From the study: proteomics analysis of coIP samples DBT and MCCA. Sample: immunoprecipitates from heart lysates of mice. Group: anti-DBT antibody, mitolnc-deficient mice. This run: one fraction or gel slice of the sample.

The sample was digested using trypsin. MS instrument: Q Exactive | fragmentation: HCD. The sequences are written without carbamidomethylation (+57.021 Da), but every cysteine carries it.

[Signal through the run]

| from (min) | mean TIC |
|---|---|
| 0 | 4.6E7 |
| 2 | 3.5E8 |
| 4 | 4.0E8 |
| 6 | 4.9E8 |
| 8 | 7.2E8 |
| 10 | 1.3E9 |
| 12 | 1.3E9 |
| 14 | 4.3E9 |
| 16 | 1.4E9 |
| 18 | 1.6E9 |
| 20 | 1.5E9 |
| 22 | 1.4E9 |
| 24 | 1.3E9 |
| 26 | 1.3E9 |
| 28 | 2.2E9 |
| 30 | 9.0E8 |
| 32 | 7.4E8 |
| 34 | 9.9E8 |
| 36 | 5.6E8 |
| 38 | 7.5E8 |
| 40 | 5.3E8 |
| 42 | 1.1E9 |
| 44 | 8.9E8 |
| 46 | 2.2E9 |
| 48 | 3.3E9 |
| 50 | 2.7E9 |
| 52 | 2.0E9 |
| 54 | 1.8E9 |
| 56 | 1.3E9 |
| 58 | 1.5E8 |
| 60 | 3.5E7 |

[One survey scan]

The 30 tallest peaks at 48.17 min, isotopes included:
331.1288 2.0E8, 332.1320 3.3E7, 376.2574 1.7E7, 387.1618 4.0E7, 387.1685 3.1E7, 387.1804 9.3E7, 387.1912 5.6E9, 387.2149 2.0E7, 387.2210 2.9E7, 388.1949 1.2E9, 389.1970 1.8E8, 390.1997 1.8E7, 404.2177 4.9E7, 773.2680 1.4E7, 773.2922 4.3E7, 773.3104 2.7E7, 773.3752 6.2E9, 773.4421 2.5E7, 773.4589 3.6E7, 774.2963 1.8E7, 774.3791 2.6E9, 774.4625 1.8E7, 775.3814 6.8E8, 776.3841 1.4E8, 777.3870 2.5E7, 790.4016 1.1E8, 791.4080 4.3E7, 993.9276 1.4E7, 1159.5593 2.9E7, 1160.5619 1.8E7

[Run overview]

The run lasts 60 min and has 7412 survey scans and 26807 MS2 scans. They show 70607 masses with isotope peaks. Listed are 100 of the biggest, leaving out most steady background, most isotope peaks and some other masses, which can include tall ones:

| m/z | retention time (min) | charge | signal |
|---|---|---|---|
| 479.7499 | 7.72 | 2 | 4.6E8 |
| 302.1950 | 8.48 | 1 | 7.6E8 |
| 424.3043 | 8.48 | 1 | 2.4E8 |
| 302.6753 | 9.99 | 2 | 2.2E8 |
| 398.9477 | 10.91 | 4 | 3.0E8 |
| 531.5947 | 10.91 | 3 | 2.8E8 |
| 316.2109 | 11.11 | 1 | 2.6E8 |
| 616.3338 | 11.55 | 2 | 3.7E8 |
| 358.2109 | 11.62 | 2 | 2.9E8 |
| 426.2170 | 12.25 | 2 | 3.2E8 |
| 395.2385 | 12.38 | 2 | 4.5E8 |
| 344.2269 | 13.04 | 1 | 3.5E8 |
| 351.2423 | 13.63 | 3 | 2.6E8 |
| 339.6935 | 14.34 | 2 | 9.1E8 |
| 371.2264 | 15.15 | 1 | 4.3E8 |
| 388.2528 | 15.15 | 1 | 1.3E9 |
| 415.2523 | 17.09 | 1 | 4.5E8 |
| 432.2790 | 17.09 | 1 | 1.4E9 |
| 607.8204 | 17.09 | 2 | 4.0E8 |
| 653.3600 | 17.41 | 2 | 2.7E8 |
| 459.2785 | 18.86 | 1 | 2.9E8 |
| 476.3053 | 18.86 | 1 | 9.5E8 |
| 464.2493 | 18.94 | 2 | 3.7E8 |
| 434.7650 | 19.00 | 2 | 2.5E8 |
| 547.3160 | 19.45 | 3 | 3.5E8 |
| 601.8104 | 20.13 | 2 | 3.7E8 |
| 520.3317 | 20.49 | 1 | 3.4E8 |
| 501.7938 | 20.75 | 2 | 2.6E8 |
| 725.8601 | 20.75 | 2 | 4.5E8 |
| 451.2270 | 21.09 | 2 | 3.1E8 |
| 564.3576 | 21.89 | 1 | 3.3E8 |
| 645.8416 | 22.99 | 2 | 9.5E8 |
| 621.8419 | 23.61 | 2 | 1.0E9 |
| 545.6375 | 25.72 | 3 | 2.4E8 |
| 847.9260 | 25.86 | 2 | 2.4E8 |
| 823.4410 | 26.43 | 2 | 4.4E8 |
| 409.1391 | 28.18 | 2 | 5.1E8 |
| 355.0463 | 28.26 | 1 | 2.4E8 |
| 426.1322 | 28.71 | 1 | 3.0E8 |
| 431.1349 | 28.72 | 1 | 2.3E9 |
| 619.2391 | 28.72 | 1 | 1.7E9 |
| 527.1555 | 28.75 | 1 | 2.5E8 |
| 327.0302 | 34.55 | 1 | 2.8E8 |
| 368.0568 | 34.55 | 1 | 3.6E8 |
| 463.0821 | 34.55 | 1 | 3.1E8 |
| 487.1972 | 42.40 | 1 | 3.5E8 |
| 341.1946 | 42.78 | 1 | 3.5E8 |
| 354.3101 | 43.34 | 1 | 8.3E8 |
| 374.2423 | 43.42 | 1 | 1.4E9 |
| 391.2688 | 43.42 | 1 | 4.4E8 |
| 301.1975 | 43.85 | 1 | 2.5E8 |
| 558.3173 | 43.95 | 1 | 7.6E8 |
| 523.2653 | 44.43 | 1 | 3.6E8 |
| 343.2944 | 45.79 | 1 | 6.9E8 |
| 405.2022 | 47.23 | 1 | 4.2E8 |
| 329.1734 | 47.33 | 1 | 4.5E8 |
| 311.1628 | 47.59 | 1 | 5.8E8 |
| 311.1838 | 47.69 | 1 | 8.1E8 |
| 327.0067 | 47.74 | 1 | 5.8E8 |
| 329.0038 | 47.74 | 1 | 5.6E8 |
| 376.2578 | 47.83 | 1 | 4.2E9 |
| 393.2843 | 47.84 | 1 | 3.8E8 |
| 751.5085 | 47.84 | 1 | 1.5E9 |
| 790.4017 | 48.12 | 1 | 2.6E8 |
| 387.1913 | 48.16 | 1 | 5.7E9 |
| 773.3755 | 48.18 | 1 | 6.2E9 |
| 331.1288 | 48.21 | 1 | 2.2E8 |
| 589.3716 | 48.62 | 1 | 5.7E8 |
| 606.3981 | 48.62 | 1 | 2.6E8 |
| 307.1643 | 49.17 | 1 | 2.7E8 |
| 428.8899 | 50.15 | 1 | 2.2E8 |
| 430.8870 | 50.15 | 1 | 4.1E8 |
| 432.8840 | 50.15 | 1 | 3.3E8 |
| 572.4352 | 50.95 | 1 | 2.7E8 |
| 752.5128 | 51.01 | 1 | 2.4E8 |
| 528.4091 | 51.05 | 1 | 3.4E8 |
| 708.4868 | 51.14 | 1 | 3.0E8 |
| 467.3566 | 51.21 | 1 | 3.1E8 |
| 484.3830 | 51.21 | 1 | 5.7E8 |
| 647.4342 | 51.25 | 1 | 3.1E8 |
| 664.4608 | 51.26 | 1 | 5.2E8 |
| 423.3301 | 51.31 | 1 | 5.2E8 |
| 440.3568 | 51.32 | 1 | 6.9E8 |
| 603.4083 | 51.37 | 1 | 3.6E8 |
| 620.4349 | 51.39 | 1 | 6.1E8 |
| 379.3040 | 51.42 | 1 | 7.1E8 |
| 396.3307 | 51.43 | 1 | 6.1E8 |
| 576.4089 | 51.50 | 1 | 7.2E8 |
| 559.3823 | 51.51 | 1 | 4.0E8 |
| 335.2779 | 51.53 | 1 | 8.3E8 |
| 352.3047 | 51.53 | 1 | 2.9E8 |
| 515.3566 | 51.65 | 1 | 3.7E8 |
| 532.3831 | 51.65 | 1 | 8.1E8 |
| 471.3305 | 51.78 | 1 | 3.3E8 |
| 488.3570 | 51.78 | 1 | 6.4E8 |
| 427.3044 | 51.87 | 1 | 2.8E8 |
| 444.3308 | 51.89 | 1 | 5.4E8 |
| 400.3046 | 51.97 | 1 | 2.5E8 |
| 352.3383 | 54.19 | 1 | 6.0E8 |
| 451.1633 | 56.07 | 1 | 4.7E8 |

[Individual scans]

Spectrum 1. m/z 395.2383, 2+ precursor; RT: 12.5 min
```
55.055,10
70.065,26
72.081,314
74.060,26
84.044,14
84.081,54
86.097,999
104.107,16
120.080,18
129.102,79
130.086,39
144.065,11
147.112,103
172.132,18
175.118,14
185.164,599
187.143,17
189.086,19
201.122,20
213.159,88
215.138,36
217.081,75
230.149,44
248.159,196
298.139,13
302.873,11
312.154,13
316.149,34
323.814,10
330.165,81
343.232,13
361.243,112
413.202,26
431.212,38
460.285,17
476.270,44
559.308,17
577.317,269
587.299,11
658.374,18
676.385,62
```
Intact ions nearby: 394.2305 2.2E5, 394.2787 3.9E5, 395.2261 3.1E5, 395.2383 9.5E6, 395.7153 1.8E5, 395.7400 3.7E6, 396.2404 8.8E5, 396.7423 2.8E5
Assignment: LVTDLTK (very strong)
Protein: Albumin (ALB, P02769, Bos taurus), a common contaminant
Fragment matches: V immonium (72.081); T immonium (74.060); K-NH3 immonium (84.081); L/I immonium (86.097); y1-H2O+ (129.102); y1-NH3+ (130.086); y1+ (147.112); a2+ (185.164); internal LT-CO (187.143); internal TD-CO (189.086); internal VT (201.122); b2+ (213.159); internal LT (215.138); internal TD (217.081); y2-H2O+ (230.149); y2+ (248.159); internal VTD-H2O (298.139); internal TDL-H2O (312.154); internal VTD (316.149); internal TDL (330.165); y3-H2O+ (343.232); y3+ (361.243); internal TDLT (431.212); y4+ (476.270); y5-H2O+ (559.308); y5+ (577.317); y6-H2O+ (658.374); y6+ (676.385)

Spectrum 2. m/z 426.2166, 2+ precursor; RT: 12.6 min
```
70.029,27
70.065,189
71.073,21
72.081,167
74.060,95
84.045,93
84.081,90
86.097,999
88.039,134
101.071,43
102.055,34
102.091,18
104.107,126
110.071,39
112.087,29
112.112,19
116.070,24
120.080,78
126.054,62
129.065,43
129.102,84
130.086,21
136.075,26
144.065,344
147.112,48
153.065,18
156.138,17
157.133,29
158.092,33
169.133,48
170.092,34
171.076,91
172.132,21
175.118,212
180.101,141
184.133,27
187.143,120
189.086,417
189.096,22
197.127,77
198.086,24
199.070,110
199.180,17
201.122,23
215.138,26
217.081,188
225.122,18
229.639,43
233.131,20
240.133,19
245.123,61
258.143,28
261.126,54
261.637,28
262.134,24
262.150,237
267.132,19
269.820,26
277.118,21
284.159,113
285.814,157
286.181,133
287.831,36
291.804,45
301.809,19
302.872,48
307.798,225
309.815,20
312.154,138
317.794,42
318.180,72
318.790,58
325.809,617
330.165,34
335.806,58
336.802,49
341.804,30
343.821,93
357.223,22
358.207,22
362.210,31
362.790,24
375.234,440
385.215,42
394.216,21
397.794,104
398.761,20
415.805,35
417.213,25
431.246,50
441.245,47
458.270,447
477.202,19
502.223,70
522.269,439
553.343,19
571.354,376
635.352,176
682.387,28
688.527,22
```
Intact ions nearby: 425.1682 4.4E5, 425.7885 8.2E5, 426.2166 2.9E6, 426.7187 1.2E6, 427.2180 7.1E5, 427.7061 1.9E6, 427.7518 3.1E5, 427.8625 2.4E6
Assignment: DTLM(+15.99)ISR (very strong)
Fragment matches: T immonium (74.060); L/I immonium (86.097); a1+ (88.039); R-NH3 immonium (112.087); y1-NH3+ (158.092); y1+ (175.118); a2+ (189.086); b2-H2O+ (199.070); b2+ (217.081); y4-CH4SO++ (229.639); y2-NH3+ (245.123); y4++ (261.637); y2+ (262.150); y5-CH4SO++ (286.181); b3-H2O+ (312.154); y5++ (318.180); b3+ (330.165); y3-H2O+ (357.223); y3-NH3+ (358.207); y3+ (375.234); prec-CH4SO++ (394.216); prec-H2O++ (417.213); y4-CH4SO+ (458.270); b4+ (477.202); y4+ (522.269); y5-CH4SO+ (571.354); y5+ (635.352)

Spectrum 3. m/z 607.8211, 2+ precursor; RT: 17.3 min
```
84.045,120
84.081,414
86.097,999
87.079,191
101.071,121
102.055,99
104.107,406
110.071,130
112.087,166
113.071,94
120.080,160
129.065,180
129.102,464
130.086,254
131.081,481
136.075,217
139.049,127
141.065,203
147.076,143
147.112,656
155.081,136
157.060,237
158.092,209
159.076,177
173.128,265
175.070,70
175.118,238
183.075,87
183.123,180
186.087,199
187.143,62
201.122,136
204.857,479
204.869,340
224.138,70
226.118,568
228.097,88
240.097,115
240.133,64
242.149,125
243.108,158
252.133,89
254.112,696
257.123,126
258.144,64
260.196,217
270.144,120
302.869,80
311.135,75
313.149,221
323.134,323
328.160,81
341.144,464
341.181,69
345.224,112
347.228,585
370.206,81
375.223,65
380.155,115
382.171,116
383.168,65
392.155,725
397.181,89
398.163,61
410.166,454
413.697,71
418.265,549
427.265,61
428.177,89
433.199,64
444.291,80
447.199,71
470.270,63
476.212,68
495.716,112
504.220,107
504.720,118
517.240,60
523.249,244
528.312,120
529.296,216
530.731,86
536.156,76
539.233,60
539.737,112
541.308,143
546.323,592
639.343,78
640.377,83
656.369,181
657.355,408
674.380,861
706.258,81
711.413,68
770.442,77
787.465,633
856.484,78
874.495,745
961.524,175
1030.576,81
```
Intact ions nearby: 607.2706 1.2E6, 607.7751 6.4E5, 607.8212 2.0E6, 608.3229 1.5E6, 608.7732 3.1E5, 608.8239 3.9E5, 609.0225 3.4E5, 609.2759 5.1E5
Assignment: (-17.03)-QAASSLQQASLK (very strong)
Protein: Stress-70 protein, mitochondrial (Hspa9, P38647)
Fragment matches: a1+ (84.045); K-NH3 immonium (84.081); L/I immonium (86.097); Q immonium (101.071); y1-H2O+ (129.102); y1-NH3+ (130.086); internal AS-CO (131.081); internal AS-H2O (141.065); internal SS-CO (147.076); y1+ (147.112); a2+ (155.081); internal SS-H2O (157.060); internal AS (159.076); internal SL-CO (173.128); internal SS (175.070); b2+ (183.075); internal SL (201.122); a3+ (226.118); internal LQ (242.149); b3+ (254.112); internal QQ (257.123); y2+ (260.196); a4+ (313.149); b4-H2O+ (323.134); internal QQA (328.160); b4+ (341.144); y3+ (347.228); internal LQQ (370.206); b5-H2O+ (410.166); y4+ (418.265); b5+ (428.177); b6-H2O+ (523.249); y5-H2O+ (528.312); y5-NH3+ (529.296); y5+ (546.323); y6-H2O+ (656.369); y6-NH3+ (657.355); y6+ (674.380); y7-NH3+ (770.442); y7+ (787.465); y8-H2O+ (856.484); y8+ (874.495); y9+ (961.524)

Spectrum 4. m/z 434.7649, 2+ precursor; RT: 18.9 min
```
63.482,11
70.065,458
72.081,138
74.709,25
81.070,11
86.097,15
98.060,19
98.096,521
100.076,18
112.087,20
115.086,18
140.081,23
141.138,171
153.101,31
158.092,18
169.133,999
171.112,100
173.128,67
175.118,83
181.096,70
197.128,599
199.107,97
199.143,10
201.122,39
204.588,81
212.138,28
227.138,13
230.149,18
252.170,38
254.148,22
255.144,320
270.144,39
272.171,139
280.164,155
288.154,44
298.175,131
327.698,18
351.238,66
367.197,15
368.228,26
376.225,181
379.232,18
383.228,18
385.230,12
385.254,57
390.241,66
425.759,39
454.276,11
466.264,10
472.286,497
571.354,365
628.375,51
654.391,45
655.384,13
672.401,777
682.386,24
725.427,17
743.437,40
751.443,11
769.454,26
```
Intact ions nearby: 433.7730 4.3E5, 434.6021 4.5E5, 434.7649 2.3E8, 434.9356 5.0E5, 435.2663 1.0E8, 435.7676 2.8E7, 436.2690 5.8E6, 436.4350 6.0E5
Assignment: (+26.02)-VATVSLPR (moderate)
Protein: Trypsin (P00761, Sus scrofa), a common contaminant, if the peptide is right
Fragment matches: P immonium (70.065); V immonium (72.081); L/I immonium (86.097); a1+ (98.096); R-NH3 immonium (112.087); y1-NH3+ (158.092); a2+ (169.133); internal TV-CO (173.128); y1+ (175.118); b2+ (197.128); internal TV (201.122); y2-NH3+ (255.144); internal TVS-H2O (270.144); y2+ (272.171); b3-H2O+ (280.164); internal TVS (288.154); b3+ (298.175); y6-H2O++ (327.698); y3-NH3+ (368.228); b4-H2O+ (379.232); y3+ (385.254); prec-H2O++ (425.759); y4-H2O+ (454.276); b5-H2O+ (466.264); y4+ (472.286); y5+ (571.354); y6-H2O+ (654.391); y6+ (672.401); y7-H2O+ (725.427); y7+ (743.437)

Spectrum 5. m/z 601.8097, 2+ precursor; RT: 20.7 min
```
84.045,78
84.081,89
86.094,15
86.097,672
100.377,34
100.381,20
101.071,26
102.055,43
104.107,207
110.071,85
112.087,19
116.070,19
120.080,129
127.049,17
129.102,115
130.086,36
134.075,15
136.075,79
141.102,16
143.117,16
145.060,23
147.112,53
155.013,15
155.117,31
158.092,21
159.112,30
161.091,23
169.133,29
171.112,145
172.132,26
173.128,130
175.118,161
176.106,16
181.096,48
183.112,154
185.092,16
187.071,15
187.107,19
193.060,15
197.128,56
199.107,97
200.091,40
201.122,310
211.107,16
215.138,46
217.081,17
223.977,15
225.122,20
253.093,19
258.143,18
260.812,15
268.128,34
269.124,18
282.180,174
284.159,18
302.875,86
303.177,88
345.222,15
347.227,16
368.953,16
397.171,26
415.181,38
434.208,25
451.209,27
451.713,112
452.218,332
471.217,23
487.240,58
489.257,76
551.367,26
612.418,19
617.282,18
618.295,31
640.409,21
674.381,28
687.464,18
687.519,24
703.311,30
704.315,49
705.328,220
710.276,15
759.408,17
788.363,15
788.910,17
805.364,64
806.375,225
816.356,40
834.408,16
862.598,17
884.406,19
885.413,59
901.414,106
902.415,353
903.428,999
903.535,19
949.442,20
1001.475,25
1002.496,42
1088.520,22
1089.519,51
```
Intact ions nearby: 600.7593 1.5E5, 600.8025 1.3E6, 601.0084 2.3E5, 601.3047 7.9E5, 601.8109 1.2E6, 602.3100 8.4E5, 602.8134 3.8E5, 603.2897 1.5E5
Assignment: LSVPTSEWQR (very strong)
Fragment matches: E-H2O immonium (84.045); L/I immonium (86.097); Q immonium (101.071); E immonium (102.055); R-NH3 immonium (112.087); y1-NH3+ (158.092); internal SV-CO (159.112); internal VP-CO (169.133); internal PT-CO (171.112); a2+ (173.128); y1+ (175.118); internal PT-H2O (181.096); b2-H2O+ (183.112); internal SV (187.107); internal VP (197.128); internal PT (199.107); b2+ (201.122); internal SE (217.081); b3-H2O+ (282.180); internal SVP (284.159); y2+ (303.177); internal PTSE (415.181); y7++ (452.218); y3+ (489.257); y4+ (618.295); y5+ (705.328); y6-H2O+ (788.363); y6+ (806.375); y7-H2O+ (885.413); y7+ (903.428); y8+ (1002.496); y9+ (1089.519)

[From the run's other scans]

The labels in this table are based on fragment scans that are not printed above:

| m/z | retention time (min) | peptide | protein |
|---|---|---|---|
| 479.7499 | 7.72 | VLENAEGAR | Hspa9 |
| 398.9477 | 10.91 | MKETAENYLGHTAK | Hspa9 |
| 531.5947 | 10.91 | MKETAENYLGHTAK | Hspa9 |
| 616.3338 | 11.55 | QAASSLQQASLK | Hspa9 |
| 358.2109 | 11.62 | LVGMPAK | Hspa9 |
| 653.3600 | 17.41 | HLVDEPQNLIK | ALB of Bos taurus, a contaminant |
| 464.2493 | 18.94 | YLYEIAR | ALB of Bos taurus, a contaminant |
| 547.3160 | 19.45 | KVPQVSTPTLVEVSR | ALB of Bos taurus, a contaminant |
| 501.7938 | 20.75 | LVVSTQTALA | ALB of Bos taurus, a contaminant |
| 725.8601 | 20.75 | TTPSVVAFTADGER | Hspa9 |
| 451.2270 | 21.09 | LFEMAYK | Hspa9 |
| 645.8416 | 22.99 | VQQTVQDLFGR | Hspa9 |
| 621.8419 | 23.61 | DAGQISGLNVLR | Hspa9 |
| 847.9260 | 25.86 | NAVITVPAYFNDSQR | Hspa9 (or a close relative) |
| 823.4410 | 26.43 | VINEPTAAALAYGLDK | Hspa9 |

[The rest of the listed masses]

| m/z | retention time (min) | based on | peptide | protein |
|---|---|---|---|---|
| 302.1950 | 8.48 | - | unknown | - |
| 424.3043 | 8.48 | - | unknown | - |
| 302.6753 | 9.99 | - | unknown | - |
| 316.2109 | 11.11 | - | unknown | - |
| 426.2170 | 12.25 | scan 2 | DTLM(+15.99)ISR | - |
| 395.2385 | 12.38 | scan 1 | LVTDLTK | ALB of Bos taurus, a contaminant |
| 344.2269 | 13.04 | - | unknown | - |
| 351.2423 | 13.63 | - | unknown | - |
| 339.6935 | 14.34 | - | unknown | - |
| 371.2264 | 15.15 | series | probably a PEG-type polymer or detergent, one of a series with steps of C2H4O | - |
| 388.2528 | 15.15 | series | probably a PEG-type polymer or detergent, one of a series with steps of C2H4O | - |
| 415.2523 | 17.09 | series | probably a PEG-type polymer or detergent, one of a series with steps of C2H4O | - |
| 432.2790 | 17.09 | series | probably a PEG-type polymer or detergent, one of a series with steps of C2H4O | - |
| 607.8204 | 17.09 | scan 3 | (-17.03)-QAASSLQQASLK | Hspa9 |
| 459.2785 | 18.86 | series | probably a PEG-type polymer or detergent, one of a series with steps of C2H4O | - |
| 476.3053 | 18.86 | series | probably a PEG-type polymer or detergent, one of a series with steps of C2H4O | - |
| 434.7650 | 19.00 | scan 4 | (+26.02)-VATVSLPR (uncertain) | Trypsin (P00761) of Sus scrofa, a contaminant, if the peptide is right |
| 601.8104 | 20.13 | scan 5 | LSVPTSEWQR | - |
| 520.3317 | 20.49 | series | probably a PEG-type polymer or detergent, one of a series with steps of C2H4O | - |
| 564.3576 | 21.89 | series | probably a PEG-type polymer or detergent, one of a series with steps of C2H4O | - |
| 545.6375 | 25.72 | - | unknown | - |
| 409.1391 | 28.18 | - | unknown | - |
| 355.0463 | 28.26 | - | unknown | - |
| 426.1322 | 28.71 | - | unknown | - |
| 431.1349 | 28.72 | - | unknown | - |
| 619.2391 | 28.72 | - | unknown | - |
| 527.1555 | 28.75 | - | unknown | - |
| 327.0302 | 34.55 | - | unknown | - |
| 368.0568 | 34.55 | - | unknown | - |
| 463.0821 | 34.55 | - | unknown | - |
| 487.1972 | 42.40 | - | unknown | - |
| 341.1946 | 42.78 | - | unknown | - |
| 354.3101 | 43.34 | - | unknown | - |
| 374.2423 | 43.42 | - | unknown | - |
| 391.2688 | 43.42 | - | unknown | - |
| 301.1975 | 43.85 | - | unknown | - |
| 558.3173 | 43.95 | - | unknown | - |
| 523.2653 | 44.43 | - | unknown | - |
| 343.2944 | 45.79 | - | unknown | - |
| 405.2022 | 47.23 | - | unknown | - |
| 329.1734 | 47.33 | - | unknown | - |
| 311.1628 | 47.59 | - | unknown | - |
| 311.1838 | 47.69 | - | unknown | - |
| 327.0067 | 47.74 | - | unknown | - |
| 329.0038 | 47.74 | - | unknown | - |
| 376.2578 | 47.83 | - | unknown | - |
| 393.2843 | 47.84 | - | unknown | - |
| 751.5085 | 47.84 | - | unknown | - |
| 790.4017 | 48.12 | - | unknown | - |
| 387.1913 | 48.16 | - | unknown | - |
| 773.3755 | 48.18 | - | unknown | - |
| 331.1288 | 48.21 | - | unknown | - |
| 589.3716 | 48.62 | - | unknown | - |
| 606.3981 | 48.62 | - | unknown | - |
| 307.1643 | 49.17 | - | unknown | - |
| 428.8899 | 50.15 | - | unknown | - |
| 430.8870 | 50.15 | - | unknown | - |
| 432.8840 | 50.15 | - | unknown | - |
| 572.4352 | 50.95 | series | probably a PEG-type polymer or detergent, one of a series with steps of C2H4O | - |
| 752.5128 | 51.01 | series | probably a PEG-type polymer or detergent, one of a series with steps of C2H4O | - |
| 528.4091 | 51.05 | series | probably a PEG-type polymer or detergent, one of a series with steps of C2H4O | - |
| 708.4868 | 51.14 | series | probably a PEG-type polymer or detergent, one of a series with steps of C2H4O | - |
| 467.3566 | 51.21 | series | probably a PEG-type polymer or detergent, one of a series with steps of C2H4O | - |
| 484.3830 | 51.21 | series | probably a PEG-type polymer or detergent, one of a series with steps of C2H4O | - |
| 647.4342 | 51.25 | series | probably a PEG-type polymer or detergent, one of a series with steps of C2H4O | - |
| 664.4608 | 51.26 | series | probably a PEG-type polymer or detergent, one of a series with steps of C2H4O | - |
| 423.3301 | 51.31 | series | probably a PEG-type polymer or detergent, one of a series with steps of C2H4O | - |
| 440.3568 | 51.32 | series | probably a PEG-type polymer or detergent, one of a series with steps of C2H4O | - |
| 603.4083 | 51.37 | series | probably a PEG-type polymer or detergent, one of a series with steps of C2H4O | - |
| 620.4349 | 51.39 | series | probably a PEG-type polymer or detergent, one of a series with steps of C2H4O | - |
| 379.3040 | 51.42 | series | probably a PEG-type polymer or detergent, one of a series with steps of C2H4O | - |
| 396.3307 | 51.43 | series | probably a PEG-type polymer or detergent, one of a series with steps of C2H4O | - |
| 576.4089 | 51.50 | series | probably a PEG-type polymer or detergent, one of a series with steps of C2H4O | - |
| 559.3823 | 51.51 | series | probably a PEG-type polymer or detergent, one of a series with steps of C2H4O | - |
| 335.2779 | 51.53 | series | probably a PEG-type polymer or detergent, one of a series with steps of C2H4O | - |
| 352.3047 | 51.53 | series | probably a PEG-type polymer or detergent, one of a series with steps of C2H4O | - |
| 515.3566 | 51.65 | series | probably a PEG-type polymer or detergent, one of a series with steps of C2H4O | - |
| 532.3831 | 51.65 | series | probably a PEG-type polymer or detergent, one of a series with steps of C2H4O | - |
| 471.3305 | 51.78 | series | probably a PEG-type polymer or detergent, one of a series with steps of C2H4O | - |
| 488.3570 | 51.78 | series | probably a PEG-type polymer or detergent, one of a series with steps of C2H4O | - |
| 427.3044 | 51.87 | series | probably a PEG-type polymer or detergent, one of a series with steps of C2H4O | - |
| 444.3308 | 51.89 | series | probably a PEG-type polymer or detergent, one of a series with steps of C2H4O | - |
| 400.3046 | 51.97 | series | probably a PEG-type polymer or detergent, one of a series with steps of C2H4O | - |
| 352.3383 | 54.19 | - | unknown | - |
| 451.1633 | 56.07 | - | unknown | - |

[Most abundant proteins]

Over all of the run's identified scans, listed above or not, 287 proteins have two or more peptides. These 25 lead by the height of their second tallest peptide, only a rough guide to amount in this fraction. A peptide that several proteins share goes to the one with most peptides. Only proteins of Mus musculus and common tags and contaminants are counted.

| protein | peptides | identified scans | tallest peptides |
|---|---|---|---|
| Stress-70 protein, mitochondrial (Hspa9, P38647) | 86 | 581 | 1.0E9 9.5E8 5.6E8 |
| Albumin (ALB, P02769, Bos taurus), a common contaminant | 69 | 292 | 4.7E8 4.5E8 3.7E8 |
| Lipoamide acyltransferase component of branched-chain alpha-keto acid dehydrogenase complex, mitochondrial (Dbt, P53395) | 29 | 192 | 2.2E8 1.5E8 1.4E8 |
| Keratin, type II cytoskeletal 1 (KRT1, P04264, Homo sapiens), a common contaminant | 41 | 144 | 1.7E8 1.5E8 1.3E8 |
| ADP/ATP translocase 1 (Slc25a4, P48962) | 25 | 62 | 1.9E8 1.5E8 1.0E8 |
| Glycogen phosphorylase, muscle form (Pygm, Q9WUB3) | 65 | 158 | 1.4E8 1.4E8 7.9E7 |
| Sarcoplasmic/endoplasmic reticulum calcium ATPase 2 (Atp2a2, O55143) | 59 | 263 | 1.3E8 1.1E8 1.1E8 |
| Keratin, type I cytoskeletal 10 (KRT10, P13645, Homo sapiens), a common contaminant | 32 | 88 | 1.3E8 1.1E8 8.1E7 |
| Keratin, type II cytoskeletal 2 epidermal (KRT2, P35908, Homo sapiens), a common contaminant | 35 | 70 | 1.9E8 8.5E7 7.6E7 |
| Trifunctional enzyme subunit alpha, mitochondrial (Hadha, Q8BMS1) | 35 | 87 | 9.7E7 8.4E7 7.2E7 |
| ATP synthase F(1) complex subunit alpha, mitochondrial (Atp5f1a, Q03265) | 37 | 187 | 1.2E8 8.3E7 7.8E7 |
| Heterogeneous nuclear ribonucleoprotein U (Hnrnpu, Q8VEK3) | 29 | 56 | 6.8E7 5.8E7 3.1E7 |
| Trypsin (P00761, Sus scrofa), a common contaminant | 8 | 66 | 5.0E9 5.5E7 1.5E7 |
| ATP-dependent 6-phosphofructokinase, muscle type (Pfkm, P47857) | 34 | 81 | 9.0E7 5.4E7 4.8E7 |
| Endoplasmic reticulum chaperone BiP (Hspa5, P20029) | 35 | 80 | 5.2E7 5.2E7 3.4E7 |
| Heat shock cognate 71 kDa protein (Hspa8, P63017) | 38 | 88 | 6.2E7 5.0E7 4.8E7 |
| ATP synthase F(1) complex catalytic subunit beta, mitochondrial (Atp5f1b, P56480) | 26 | 97 | 4.9E7 4.9E7 4.7E7 |
| Keratin, type I cytoskeletal 9 (KRT9, P35527, Homo sapiens), a common contaminant | 29 | 67 | 4.9E7 4.8E7 3.3E7 |
| Glycogen phosphorylase, brain form (Pygb, Q8CI94) | 34 | 64 | 6.5E7 4.7E7 4.0E7 |
| Electrogenic aspartate/glutamate antiporter SLC25A12, mitochondrial (Slc25a12, Q8BH59) | 39 | 69 | 5.6E7 4.6E7 3.7E7 |
| Carnitine O-palmitoyltransferase 1, muscle isoform (Cpt1b, Q924X2) | 30 | 89 | 4.7E7 4.3E7 3.8E7 |
| Very long-chain specific acyl-CoA dehydrogenase, mitochondrial (Acadvl, P50544) | 34 | 67 | 3.9E7 3.9E7 2.4E7 |
| Isocitrate dehydrogenase [NADP], mitochondrial (Idh2, P54071) | 22 | 49 | 8.0E7 3.9E7 3.7E7 |
| Heat shock protein 75 kDa, mitochondrial (Trap1, Q9CQN1) | 40 | 75 | 4.9E7 3.6E7 3.4E7 |
| Glycogen [starch] synthase, muscle (Gys1, Q9Z1E4) | 28 | 45 | 3.7E7 3.6E7 1.9E7 |